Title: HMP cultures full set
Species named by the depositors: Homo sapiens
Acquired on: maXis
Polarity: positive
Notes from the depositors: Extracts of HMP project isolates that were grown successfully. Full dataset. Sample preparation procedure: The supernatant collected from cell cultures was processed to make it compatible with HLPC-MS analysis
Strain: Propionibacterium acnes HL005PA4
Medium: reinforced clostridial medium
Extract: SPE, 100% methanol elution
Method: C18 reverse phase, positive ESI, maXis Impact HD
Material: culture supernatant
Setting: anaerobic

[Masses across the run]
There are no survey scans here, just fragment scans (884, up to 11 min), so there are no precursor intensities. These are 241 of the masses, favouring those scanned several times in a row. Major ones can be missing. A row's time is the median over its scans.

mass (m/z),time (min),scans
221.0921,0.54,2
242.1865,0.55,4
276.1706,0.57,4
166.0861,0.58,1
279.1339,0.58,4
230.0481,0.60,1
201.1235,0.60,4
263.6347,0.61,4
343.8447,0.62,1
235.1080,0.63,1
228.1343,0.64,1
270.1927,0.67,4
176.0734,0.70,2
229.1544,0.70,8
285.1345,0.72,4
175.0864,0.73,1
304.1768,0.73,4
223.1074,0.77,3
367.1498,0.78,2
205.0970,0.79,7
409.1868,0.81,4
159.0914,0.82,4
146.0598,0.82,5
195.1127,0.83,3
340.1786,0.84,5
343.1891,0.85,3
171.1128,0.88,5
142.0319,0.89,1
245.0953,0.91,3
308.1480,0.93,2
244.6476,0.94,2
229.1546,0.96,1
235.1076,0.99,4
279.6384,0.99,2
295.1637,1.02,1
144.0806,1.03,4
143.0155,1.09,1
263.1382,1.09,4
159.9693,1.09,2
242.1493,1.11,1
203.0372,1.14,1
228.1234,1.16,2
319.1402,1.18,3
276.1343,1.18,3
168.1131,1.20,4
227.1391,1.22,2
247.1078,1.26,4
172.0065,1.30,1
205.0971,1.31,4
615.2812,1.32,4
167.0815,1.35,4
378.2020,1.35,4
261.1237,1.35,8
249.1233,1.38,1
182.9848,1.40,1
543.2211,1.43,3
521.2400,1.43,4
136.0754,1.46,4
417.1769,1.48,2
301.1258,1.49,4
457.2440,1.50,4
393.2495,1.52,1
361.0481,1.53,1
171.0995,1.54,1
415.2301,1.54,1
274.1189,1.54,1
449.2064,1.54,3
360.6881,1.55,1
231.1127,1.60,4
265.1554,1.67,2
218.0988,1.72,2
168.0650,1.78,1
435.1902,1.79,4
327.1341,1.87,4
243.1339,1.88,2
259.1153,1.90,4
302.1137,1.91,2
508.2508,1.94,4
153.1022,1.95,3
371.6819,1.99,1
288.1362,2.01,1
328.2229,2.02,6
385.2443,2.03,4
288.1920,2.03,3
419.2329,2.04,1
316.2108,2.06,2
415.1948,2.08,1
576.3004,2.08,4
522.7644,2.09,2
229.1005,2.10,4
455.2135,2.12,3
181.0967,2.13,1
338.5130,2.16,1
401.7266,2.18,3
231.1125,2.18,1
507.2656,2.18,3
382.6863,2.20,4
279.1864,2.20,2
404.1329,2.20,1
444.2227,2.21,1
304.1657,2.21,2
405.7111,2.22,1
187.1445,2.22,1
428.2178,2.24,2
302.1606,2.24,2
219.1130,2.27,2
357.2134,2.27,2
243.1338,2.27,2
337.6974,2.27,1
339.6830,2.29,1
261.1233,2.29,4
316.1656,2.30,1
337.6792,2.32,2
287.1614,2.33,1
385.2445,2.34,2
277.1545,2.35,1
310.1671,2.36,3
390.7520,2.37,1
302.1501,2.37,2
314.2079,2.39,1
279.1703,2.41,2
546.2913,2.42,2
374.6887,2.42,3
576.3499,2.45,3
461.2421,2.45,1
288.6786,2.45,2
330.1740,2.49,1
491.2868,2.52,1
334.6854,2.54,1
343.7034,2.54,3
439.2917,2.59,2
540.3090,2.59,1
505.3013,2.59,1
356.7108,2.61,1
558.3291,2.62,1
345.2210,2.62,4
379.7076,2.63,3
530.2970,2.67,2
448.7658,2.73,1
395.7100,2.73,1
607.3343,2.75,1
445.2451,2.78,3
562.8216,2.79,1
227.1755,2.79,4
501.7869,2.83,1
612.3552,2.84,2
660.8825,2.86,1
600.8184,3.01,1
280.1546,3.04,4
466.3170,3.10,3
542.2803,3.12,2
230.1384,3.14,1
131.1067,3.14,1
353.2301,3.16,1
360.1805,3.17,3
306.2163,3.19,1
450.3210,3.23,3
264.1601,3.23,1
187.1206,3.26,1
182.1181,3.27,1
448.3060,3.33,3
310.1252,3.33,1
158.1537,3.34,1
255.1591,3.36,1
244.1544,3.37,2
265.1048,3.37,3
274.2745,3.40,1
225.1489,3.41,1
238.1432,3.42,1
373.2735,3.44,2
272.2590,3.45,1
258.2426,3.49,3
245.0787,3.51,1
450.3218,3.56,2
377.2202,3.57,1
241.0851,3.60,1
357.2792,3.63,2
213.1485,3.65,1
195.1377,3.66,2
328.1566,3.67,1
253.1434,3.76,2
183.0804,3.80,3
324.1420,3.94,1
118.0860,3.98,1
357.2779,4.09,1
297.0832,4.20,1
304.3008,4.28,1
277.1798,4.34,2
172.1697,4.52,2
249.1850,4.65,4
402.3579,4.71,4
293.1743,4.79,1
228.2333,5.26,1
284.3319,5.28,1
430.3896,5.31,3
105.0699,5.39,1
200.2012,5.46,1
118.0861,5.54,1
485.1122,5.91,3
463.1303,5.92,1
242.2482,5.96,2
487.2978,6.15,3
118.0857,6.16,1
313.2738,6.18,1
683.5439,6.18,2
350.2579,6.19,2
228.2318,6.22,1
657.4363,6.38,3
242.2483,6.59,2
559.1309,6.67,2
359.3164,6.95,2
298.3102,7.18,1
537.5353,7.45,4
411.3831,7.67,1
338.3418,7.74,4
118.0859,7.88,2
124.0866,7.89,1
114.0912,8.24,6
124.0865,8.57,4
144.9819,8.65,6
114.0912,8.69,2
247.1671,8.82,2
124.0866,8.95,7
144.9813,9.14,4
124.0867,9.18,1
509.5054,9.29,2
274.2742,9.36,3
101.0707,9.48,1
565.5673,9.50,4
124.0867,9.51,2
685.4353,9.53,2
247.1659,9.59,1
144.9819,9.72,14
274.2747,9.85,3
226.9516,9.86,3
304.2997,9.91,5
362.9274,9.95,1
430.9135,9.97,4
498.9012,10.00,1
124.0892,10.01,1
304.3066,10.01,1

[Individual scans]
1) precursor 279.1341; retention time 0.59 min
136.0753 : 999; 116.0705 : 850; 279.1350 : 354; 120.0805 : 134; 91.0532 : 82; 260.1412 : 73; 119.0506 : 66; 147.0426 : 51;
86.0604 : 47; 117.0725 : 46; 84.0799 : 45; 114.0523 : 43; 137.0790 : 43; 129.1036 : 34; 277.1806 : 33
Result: C14H18N2O4, [M+H]+: tyrosyl-proline or an isomer (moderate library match). NC(Cc1ccc(O)cc1)C(=O)N1CCCC1C(=O)O

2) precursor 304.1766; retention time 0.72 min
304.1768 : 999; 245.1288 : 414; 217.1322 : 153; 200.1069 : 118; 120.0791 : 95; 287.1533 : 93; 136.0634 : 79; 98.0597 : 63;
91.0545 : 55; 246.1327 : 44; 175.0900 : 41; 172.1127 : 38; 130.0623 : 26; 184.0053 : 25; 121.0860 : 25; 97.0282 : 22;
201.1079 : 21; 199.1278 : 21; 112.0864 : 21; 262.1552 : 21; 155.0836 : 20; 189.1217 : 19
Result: [M+H]+ of C15H21N5O2; probably N=C(N)NCCCC1NC(=O)C(Cc2ccccc2)NC1=O or a near isomer.

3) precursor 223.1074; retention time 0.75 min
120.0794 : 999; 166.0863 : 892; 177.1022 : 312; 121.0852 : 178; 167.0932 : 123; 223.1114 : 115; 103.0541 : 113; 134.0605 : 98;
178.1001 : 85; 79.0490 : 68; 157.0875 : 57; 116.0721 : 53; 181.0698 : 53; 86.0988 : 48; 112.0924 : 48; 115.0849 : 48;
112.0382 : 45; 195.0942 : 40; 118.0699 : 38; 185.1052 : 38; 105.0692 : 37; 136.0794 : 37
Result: Formula C11H14N2O3, ion [M+H]+. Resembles Glycyl-L-phenylalanine (N(C(=O)CN)C(Cc1ccccc1)C(=O)O) but not peak for peak; possibly an isomer.

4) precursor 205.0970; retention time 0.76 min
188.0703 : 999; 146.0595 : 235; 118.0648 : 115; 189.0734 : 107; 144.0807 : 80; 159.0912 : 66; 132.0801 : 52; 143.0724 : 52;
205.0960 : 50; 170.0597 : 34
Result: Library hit: Tryptophan; C11H12N2O2; [M+H]+; NC(Cc1c[nH]c2ccccc12)C(=O)O. Ambiguous: O=C(O)CNCc1c[nH]c2ccccc12 fits too.

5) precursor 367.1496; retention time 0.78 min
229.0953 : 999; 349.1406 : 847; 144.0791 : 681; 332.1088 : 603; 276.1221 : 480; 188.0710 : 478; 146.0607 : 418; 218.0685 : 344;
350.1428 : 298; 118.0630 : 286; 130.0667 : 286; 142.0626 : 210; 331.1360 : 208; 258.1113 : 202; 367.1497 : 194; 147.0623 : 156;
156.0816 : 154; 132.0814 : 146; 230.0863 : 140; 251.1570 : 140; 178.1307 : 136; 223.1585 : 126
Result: [M+H]+ of C17H22N2O7; probably 1-beta-D-Glucopyranosyl-L-tryptophan, NC(Cc1cn(C2OC(CO)C(O)C(O)C2O)c2ccccc12)C(=O)O or a near isomer.

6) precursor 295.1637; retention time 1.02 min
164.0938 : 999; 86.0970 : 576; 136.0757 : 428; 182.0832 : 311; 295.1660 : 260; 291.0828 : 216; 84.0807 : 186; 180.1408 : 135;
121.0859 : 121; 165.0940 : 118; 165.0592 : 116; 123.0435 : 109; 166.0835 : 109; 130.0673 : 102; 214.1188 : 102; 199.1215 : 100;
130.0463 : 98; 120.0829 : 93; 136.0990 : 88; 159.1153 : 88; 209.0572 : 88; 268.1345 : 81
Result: [M+H]+ of C15H22N2O4; a weak lead is H-Leu-Tyr-OH, CC(C)CC(N)C(=O)NC(Cc1ccc(O)cc1)C(=O)O or something close to it. This scan alone may not settle the call.
Chance of each structure for C15H22N2O4 [M+H]+:
H-Leu-Tyr-OH, CC(C)CC(N)C(=O)NC(Cc1ccc(O)cc1)C(=O)O 25%
Ile-Tyr, CCC(C)C(N)C(=O)NC(Cc1ccc(O)cc1)C(=O)O 8%
none of these 67%

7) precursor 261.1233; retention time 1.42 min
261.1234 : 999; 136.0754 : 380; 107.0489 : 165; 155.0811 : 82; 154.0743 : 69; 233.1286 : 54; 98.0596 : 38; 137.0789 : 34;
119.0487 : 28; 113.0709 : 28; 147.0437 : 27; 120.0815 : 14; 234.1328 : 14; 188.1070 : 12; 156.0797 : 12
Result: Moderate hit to cyclo(tyrosyl-prolyl), O=C1C(Cc2ccc(O)cc2)N=C(O)C2CCCN12; C14H16N2O3 as [M+H]+. The formula is firmer than the structure.

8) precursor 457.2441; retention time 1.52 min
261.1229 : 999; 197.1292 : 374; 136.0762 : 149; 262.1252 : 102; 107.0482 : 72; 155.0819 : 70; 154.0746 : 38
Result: [M+H]+ of C24H32N4O5; a weak lead is Mabetailiamide, CC(C)C1NC(=O)C2CCCN2C(=O)C(Cc2ccc(O)cc2)NC(=O)C2CCCN2C1=O or something close to it.

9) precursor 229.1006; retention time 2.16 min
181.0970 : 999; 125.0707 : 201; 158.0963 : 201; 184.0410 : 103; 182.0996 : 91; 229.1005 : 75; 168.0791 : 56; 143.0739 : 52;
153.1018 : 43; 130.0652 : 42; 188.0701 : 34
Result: Losses from the precursor: CH4S to 181.0970. [M+H]+ of C10H16N2O2S; a weak lead is cyclo(methionylpropyl), CSCCC1NC(=O)C2CCCN2C1=O or something close to it.

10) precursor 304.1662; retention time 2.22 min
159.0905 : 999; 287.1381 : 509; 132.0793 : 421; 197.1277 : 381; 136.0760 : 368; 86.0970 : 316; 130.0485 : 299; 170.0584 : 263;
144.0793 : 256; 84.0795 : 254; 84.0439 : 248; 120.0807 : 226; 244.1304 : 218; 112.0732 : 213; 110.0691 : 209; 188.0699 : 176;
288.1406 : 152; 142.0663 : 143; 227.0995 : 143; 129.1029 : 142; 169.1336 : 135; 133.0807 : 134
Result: Losses from the precursor: NH3 to 287.1381. [M+H]+ of C16H21N3O3; a weak lead is Val-trp, CC(C)C(N)C(=O)NC(Cc1c[nH]c2ccccc12)C(=O)O or something close to it.
Chance of each structure for C16H21N3O3 [M+H]+:
Val-trp, CC(C)C(N)C(=O)NC(Cc1c[nH]c2ccccc12)C(=O)O 19%
tryptophylvaline, CC(C)C(NC(=O)C(N)Cc1c[nH]c2ccccc12)C(=O)O 17%
none of these 64%

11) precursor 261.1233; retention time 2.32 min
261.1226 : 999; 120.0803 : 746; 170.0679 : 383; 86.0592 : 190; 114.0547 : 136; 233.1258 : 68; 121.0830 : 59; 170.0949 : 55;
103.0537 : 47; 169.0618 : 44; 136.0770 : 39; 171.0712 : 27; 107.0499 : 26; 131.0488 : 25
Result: C14H16N2O3, [M+H]+: cyclo(Phe-4-Hyp) or an isomer (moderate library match). O=C1NC(Cc2ccccc2)C(=O)N2CC(O)CC12

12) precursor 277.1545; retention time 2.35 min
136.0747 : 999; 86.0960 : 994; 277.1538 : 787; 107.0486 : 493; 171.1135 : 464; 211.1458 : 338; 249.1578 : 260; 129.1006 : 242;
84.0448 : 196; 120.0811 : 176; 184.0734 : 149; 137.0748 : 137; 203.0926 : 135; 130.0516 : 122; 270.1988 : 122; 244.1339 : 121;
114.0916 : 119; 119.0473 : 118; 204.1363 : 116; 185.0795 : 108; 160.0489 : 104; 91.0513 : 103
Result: Losses from the precursor: CO to 249.1578. [M+H]+ of C15H20N2O3; a weak lead is Cyclo(Tyr-Leu), CC(C)CC1NC(=O)C(Cc2ccc(O)cc2)NC1=O or something close to it.
Chance of each structure for C15H20N2O3 [M+H]+:
Cyclo(Tyr-Leu), CC(C)CC1NC(=O)C(Cc2ccc(O)cc2)NC1=O 41%
CCC(C)C1NC(=O)C(Cc2ccc(O)cc2)NC1=O 11%
none of these 48%

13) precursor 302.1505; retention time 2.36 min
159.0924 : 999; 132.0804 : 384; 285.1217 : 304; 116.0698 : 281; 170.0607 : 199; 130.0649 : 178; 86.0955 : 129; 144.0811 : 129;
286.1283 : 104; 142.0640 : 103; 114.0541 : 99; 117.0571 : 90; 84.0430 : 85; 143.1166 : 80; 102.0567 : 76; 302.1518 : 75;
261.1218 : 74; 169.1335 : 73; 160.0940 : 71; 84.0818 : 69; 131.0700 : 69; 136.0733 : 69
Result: Losses from the precursor: NH3 to 285.1217. [M+H]+ of C16H19N3O3; probably trp-pro, NC(Cc1c[nH]c2ccccc12)C(=O)N1CCCC1C(=O)O or a near isomer.

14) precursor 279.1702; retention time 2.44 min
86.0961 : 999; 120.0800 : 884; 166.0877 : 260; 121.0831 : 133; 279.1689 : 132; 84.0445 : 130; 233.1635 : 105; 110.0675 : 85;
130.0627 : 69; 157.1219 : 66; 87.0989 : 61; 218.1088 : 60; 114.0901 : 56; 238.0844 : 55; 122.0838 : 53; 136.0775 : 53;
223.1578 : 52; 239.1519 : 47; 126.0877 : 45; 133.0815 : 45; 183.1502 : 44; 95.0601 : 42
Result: [M+H]+ of C15H22N2O3. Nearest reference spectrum H-Leu-Phe-OH, CC(C)CC(N)C(=O)NC(Cc1ccccc1)C(=O)O; the fit is partial, so an isomer is as likely.

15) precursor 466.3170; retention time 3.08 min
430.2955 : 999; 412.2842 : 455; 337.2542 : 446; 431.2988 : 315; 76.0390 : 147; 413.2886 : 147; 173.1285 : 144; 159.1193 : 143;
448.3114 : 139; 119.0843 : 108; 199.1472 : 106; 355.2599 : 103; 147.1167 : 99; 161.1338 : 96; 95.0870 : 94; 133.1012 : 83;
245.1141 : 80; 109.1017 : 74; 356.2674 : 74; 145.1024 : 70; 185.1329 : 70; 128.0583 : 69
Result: Formula C26H43NO6, ion [M+H]+. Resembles glycohyocholic acid (OC1CCC2(C)C(C1)C(O)C(O)C1C3CCC(C(C)CCC(=O)NCC(=O)O)C3(C)CCC12) but not peak for peak; possibly an isomer.

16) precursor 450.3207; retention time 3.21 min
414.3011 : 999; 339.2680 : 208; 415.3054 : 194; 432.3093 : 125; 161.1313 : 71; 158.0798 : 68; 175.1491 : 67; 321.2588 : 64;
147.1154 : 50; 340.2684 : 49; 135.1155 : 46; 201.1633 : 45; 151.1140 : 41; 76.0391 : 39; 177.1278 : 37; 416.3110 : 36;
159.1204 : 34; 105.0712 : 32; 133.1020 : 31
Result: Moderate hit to Glycoursodeoxycholic acid, CC(CCC(=O)NCC(=O)O)C1CCC2C3C(O)CC4CC(O)CCC4(C)C3CCC12C; C26H43NO5 as [M+H]+. The formula is firmer than the structure. Could also be Glycohyodeoxycholic acid (CC(CCC(=O)NCC(=O)O)C1CCC2C3CC(O)C4CC(O)CCC4(C)C3CCC12C).

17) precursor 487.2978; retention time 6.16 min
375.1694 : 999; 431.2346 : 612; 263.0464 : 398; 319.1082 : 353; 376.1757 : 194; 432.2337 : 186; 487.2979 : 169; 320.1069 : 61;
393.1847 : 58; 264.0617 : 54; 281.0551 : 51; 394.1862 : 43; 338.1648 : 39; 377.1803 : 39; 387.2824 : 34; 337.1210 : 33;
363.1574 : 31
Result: Losses from the precursor: C4H8 to 431.2346. [M+H]+ of C29H43O4P; best candidate, uncertain: CC(C)(C)c1cc2c(c(C(C)(C)C)c1)OP(=O)(O)Oc1c(cc(C(C)(C)C)cc1C(C)(C)C)C2.
Chance of each structure for C29H43O4P [M+H]+:
CC(C)(C)c1cc2c(c(C(C)(C)C)c1)OP(=O)(O)Oc1c(cc(C(C)(C)C)cc1C(C)(C)C)C2 54%
COP1(=O)Oc2c(cc(C(C)(C)C)cc2C(C)(C)C)-c2cc(C(C)(C)C)cc(C(C)(C)C)c2O1 3%
CC(C)(C)c1cc(C(C)(C)C)c2cc1Cc1cc(c(C(C)(C)C)cc1C(C)(C)C)OP(=O)(O)O2 3%
none of these 40%

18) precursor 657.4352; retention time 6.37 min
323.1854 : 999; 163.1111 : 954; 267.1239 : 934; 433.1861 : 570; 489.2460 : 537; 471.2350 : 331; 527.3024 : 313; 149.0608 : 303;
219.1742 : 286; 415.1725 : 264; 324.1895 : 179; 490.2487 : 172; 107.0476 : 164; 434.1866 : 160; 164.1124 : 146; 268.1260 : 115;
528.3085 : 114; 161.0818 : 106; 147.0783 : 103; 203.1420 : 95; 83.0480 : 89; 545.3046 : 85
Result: [M+H]+ of C39H60O8; best candidate, uncertain: CC(C)(C)c1cc(CCC(=O)OCC(CO)(CO)COC(=O)CCc2cc(C(C)(C)C)c(O)c(C(C)(C)C)c2)cc(C(C)(C)C)c1O.
Chance of each structure for C39H60O8 [M+H]+:
CC(C)(C)c1cc(CCC(=O)OCC(CO)(CO)COC(=O)CCc2cc(C(C)(C)C)c(O)c(C(C)(C)C)c2)cc(C(C)(C)C)c1O 62%
CC(C)(C)c1cc(CCC(=O)OCC(C)(COC(=O)CCc2cc(C(C)(C)C)c(O)c(C(C)(C)C)c2)C(O)O)cc(C(C)(C)C)c1O 7%
none of these 31%

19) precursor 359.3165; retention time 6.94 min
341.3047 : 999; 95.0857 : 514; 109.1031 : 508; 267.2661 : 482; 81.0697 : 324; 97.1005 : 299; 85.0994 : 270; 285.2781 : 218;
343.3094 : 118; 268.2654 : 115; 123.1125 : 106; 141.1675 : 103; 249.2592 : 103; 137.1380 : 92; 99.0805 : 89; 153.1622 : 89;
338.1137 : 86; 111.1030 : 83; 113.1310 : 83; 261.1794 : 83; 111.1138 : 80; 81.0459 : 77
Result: Losses from the precursor: H2O to 341.3047. Likely the lipid MG 18:0 (C21H42O4, [M+H]+).

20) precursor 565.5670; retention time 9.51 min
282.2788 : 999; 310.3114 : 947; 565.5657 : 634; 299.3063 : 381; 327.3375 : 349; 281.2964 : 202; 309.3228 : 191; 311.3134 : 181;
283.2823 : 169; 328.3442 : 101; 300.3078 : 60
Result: [M+H]+ of C36H72N2O2; probably N-[2-(hexadecanoylamino)ethyl]octadecanamide, CCCCCCCCCCCCCCCCCC(=O)NCCNC(=O)CCCCCCCCCCCCCCC or a near isomer. Likely class: Fatty Acyls.

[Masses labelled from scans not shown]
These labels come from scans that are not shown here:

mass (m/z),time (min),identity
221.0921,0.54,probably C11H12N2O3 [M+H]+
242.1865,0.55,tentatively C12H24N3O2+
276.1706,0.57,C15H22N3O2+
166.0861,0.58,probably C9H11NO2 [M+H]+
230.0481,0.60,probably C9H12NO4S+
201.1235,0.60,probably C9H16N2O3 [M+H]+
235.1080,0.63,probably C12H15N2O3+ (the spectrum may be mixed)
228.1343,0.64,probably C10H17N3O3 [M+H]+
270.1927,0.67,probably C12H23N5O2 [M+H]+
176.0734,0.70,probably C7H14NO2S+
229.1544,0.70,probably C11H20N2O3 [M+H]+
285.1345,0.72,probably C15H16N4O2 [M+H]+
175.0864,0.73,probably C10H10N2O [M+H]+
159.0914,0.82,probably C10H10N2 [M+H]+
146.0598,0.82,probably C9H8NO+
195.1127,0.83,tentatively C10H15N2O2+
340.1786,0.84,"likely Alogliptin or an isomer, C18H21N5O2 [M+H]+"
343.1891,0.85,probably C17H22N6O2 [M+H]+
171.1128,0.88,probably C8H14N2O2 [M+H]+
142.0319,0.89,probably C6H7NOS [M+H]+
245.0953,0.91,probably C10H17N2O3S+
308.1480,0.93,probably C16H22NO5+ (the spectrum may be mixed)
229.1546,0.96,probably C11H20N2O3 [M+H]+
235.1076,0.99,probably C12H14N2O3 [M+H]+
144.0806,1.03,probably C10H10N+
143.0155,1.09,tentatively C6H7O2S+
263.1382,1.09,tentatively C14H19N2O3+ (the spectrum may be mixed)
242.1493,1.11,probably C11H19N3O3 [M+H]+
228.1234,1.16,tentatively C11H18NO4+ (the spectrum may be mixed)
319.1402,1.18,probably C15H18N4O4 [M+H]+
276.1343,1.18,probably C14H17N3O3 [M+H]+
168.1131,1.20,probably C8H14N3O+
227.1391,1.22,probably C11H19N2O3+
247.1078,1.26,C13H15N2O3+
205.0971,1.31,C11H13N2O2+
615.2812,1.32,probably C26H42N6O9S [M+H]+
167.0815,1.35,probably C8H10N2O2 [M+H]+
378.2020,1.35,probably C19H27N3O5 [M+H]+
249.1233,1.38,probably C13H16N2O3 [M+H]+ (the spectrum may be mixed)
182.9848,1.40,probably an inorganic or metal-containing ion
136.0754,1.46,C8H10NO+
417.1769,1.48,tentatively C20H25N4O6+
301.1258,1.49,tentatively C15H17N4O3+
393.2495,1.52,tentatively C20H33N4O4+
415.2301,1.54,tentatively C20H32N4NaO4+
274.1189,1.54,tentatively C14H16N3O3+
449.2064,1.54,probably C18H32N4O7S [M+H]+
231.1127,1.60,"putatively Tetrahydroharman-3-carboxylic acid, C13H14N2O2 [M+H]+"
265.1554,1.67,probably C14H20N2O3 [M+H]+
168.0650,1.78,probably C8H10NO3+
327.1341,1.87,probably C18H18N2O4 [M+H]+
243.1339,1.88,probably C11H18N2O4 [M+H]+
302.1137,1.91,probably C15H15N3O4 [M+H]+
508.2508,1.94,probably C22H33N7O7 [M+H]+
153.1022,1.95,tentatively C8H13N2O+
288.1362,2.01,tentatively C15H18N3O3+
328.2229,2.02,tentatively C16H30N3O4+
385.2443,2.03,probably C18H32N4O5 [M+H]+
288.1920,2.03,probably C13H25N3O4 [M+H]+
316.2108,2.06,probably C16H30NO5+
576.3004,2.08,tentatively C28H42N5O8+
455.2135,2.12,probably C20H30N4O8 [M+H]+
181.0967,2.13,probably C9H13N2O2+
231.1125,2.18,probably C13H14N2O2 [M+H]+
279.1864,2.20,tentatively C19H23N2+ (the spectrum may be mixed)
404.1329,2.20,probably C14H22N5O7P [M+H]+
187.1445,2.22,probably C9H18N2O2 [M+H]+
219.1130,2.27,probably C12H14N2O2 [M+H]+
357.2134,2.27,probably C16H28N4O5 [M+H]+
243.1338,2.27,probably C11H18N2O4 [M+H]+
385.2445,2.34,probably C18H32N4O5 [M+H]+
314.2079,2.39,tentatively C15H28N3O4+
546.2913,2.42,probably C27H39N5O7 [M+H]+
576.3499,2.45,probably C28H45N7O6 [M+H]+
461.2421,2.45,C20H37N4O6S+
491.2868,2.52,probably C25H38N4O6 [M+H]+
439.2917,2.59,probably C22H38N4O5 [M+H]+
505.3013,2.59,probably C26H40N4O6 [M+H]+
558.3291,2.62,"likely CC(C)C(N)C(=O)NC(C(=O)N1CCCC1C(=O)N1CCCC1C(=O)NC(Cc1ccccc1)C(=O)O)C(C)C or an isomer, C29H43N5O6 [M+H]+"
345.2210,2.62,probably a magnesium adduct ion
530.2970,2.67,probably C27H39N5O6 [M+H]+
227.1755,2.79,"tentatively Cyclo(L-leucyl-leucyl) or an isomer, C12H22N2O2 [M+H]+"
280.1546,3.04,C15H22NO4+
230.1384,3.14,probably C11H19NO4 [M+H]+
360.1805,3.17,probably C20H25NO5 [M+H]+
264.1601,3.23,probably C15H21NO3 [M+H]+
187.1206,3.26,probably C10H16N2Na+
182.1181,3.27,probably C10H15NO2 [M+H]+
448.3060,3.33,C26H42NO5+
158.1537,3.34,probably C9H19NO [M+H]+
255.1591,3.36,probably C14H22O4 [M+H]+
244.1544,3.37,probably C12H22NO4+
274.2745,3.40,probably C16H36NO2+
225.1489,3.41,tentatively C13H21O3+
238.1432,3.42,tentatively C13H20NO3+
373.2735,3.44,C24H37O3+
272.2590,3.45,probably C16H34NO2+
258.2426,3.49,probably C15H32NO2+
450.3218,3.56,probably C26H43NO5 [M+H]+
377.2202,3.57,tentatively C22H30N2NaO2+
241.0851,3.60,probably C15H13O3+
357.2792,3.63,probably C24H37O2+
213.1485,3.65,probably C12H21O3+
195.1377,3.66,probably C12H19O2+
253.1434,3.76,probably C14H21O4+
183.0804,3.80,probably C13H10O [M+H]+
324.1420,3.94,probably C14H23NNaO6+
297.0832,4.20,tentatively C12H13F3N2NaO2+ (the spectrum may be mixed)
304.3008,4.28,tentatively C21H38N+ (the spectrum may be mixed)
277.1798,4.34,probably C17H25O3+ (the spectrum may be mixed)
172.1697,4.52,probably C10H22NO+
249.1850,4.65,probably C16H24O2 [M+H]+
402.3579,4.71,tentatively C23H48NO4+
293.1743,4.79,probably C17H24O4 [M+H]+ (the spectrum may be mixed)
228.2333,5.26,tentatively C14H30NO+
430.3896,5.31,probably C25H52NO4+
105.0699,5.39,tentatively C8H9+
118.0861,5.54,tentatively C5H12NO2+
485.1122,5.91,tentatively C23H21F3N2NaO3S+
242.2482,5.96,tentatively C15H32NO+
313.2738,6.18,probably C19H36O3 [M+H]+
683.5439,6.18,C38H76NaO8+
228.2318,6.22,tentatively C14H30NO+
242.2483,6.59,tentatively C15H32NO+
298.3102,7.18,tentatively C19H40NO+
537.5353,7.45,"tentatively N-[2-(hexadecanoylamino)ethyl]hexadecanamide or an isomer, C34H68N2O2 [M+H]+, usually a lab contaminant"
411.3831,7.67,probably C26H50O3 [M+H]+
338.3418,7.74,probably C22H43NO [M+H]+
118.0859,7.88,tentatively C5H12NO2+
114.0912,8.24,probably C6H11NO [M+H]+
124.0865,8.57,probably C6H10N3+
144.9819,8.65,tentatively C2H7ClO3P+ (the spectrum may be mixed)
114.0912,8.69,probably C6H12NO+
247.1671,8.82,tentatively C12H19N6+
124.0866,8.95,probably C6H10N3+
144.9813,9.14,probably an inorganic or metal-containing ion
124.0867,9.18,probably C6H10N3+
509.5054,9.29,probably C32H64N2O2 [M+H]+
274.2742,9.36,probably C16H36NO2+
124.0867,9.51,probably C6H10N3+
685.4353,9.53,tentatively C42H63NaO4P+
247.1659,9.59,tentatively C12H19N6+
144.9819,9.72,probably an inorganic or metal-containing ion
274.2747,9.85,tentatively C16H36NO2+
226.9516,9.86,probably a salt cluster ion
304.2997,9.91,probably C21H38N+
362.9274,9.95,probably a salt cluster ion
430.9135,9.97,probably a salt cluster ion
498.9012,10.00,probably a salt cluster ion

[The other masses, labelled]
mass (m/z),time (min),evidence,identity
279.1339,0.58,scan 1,"tentatively tyrosyl-proline or an isomer, C14H18N2O4 [M+H]+"
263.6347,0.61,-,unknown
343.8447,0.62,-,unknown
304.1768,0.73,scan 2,"likely N=C(N)NCCCC1NC(=O)C(Cc2ccccc2)NC1=O or an isomer, C15H21N5O2 [M+H]+"
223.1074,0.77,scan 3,"tentatively Glycyl-L-phenylalanine or an isomer, C11H14N2O3 [M+H]+"
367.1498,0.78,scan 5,"likely 1-beta-D-Glucopyranosyl-L-tryptophan or an isomer, C17H22N2O7 [M+H]+"
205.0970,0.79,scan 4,"putatively Tryptophan or an isomer, C11H12N2O2 [M+H]+"
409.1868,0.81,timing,probably [2M+H]+ of the molecule that gives 205.0970 (putatively Tryptophan or an isomer)
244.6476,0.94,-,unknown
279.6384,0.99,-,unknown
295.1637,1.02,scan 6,"tentatively H-Leu-Tyr-OH or an isomer, C15H22N2O4 [M+H]+"
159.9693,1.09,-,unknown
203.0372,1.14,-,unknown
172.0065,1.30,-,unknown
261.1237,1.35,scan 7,"tentatively cyclo(tyrosyl-prolyl) or an isomer, C14H16N2O3 [M+H]+"
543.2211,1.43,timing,probably [2M+Na]+ of the molecule that gives 261.1237 (tentatively cyclo(tyrosyl-prolyl) or an isomer)
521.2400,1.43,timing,probably [2M+H]+ of the molecule that gives 261.1237 (tentatively cyclo(tyrosyl-prolyl) or an isomer)
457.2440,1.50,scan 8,"tentatively Mabetailiamide or an isomer, C24H32N4O5 [M+H]+"
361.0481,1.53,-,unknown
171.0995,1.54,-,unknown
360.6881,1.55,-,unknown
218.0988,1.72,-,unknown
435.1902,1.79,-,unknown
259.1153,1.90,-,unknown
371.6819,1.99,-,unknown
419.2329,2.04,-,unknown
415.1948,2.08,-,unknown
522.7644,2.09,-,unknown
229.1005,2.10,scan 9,"tentatively cyclo(methionylpropyl) or an isomer, C10H16N2O2S [M+H]+"
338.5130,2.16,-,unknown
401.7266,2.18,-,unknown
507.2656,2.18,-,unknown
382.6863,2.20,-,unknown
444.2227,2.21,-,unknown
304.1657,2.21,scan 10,"tentatively Val-trp or an isomer, C16H21N3O3 [M+H]+"
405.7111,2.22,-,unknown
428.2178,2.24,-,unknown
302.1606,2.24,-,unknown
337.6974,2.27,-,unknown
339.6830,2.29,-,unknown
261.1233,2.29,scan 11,"tentatively cyclo(Phe-4-Hyp) or an isomer, C14H16N2O3 [M+H]+"
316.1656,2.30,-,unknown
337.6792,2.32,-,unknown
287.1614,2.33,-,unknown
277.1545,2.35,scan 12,"tentatively Cyclo(Tyr-Leu) or an isomer, C15H20N2O3 [M+H]+"
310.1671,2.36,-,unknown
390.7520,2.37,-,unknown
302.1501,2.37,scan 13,"likely trp-pro or an isomer, C16H19N3O3 [M+H]+"
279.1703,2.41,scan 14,"tentatively H-Leu-Phe-OH or an isomer, C15H22N2O3 [M+H]+"
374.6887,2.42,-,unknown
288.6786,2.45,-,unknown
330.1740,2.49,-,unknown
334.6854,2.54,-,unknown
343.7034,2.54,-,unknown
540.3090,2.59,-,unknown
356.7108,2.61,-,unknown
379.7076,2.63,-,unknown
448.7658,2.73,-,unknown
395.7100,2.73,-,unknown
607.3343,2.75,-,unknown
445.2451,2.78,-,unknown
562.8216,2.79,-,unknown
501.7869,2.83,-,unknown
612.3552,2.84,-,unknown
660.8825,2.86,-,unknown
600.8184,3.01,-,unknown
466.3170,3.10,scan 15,"tentatively glycohyocholic acid or an isomer, C26H43NO6 [M+H]+"
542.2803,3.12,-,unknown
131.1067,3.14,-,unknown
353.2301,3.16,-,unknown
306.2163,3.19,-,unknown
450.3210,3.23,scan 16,"tentatively Glycoursodeoxycholic acid or an isomer, C26H43NO5 [M+H]+"
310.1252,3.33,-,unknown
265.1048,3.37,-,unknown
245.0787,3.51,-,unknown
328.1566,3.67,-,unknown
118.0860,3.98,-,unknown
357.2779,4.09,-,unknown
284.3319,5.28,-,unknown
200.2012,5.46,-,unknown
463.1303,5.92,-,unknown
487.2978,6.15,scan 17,"tentatively CC(C)(C)c1cc2c(c(C(C)(C)C)c1)OP(=O)(O)Oc1c(cc(C(C)(C)C)cc1C(C)(C)C)C2, C29H43O4P [M+H]+, usually a lab contaminant"
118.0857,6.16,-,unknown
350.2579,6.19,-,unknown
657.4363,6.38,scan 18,"tentatively CC(C)(C)c1cc(CCC(=O)OCC(CO)(CO)COC(=O)CCc2cc(C(C)(C)C)c(O)c(C(C)(C)C)c2)cc(C(C)(C)C)c1O, C39H60O8 [M+H]+, usually a lab contaminant"
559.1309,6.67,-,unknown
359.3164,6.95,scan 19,"likely MG 18:0, C21H42O4 [M+H]+"
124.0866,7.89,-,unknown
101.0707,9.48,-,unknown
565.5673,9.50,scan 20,"likely N-[2-(hexadecanoylamino)ethyl]octadecanamide or an isomer, C36H72N2O2 [M+H]+, usually a lab contaminant"
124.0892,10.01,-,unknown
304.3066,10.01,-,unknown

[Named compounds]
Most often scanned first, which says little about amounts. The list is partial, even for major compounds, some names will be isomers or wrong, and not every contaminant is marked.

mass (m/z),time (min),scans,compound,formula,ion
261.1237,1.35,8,tentatively cyclo(tyrosyl-prolyl) or an isomer,C14H16N2O3,[M+H]+
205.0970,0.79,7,putatively Tryptophan or an isomer,C11H12N2O2,[M+H]+
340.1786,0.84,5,likely Alogliptin or an isomer,C18H21N5O2,[M+H]+
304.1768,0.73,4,likely N=C(N)NCCCC1NC(=O)C(Cc2ccccc2)NC1=O or an isomer,C15H21N5O2,[M+H]+
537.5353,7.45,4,"tentatively N-[2-(hexadecanoylamino)ethyl]hexadecanamide or an isomer, usually a lab contaminant",C34H68N2O2,[M+H]+
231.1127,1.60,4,putatively Tetrahydroharman-3-carboxylic acid,C13H14N2O2,[M+H]+
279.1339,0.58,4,tentatively tyrosyl-proline or an isomer,C14H18N2O4,[M+H]+
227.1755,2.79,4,tentatively Cyclo(L-leucyl-leucyl) or an isomer,C12H22N2O2,[M+H]+
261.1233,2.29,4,tentatively cyclo(Phe-4-Hyp) or an isomer,C14H16N2O3,[M+H]+
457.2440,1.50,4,tentatively Mabetailiamide or an isomer,C24H32N4O5,[M+H]+
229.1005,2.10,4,tentatively cyclo(methionylpropyl) or an isomer,C10H16N2O2S,[M+H]+
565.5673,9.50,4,"likely N-[2-(hexadecanoylamino)ethyl]octadecanamide or an isomer, usually a lab contaminant",C36H72N2O2,[M+H]+
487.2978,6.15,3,"tentatively CC(C)(C)c1cc2c(c(C(C)(C)C)c1)OP(=O)(O)Oc1c(cc(C(C)(C)C)cc1C(C)(C)C)C2, usually a lab contaminant",C29H43O4P,[M+H]+
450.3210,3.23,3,tentatively Glycoursodeoxycholic acid or an isomer,C26H43NO5,[M+H]+
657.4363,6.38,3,"tentatively CC(C)(C)c1cc(CCC(=O)OCC(CO)(CO)COC(=O)CCc2cc(C(C)(C)C)c(O)c(C(C)(C)C)c2)cc(C(C)(C)C)c1O, usually a lab contaminant",C39H60O8,[M+H]+
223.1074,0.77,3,tentatively Glycyl-L-phenylalanine or an isomer,C11H14N2O3,[M+H]+
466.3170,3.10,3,tentatively glycohyocholic acid or an isomer,C26H43NO6,[M+H]+
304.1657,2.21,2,tentatively Val-trp or an isomer,C16H21N3O3,[M+H]+
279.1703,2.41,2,tentatively H-Leu-Phe-OH or an isomer,C15H22N2O3,[M+H]+
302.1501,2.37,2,likely trp-pro or an isomer,C16H19N3O3,[M+H]+
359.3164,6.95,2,likely MG 18:0,C21H42O4,[M+H]+
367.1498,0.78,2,likely 1-beta-D-Glucopyranosyl-L-tryptophan or an isomer,C17H22N2O7,[M+H]+
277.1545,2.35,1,tentatively Cyclo(Tyr-Leu) or an isomer,C15H20N2O3,[M+H]+
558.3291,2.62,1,likely CC(C)C(N)C(=O)NC(C(=O)N1CCCC1C(=O)N1CCCC1C(=O)NC(Cc1ccccc1)C(=O)O)C(C)C or an isomer,C29H43N5O6,[M+H]+
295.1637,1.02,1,tentatively H-Leu-Tyr-OH or an isomer,C15H22N2O4,[M+H]+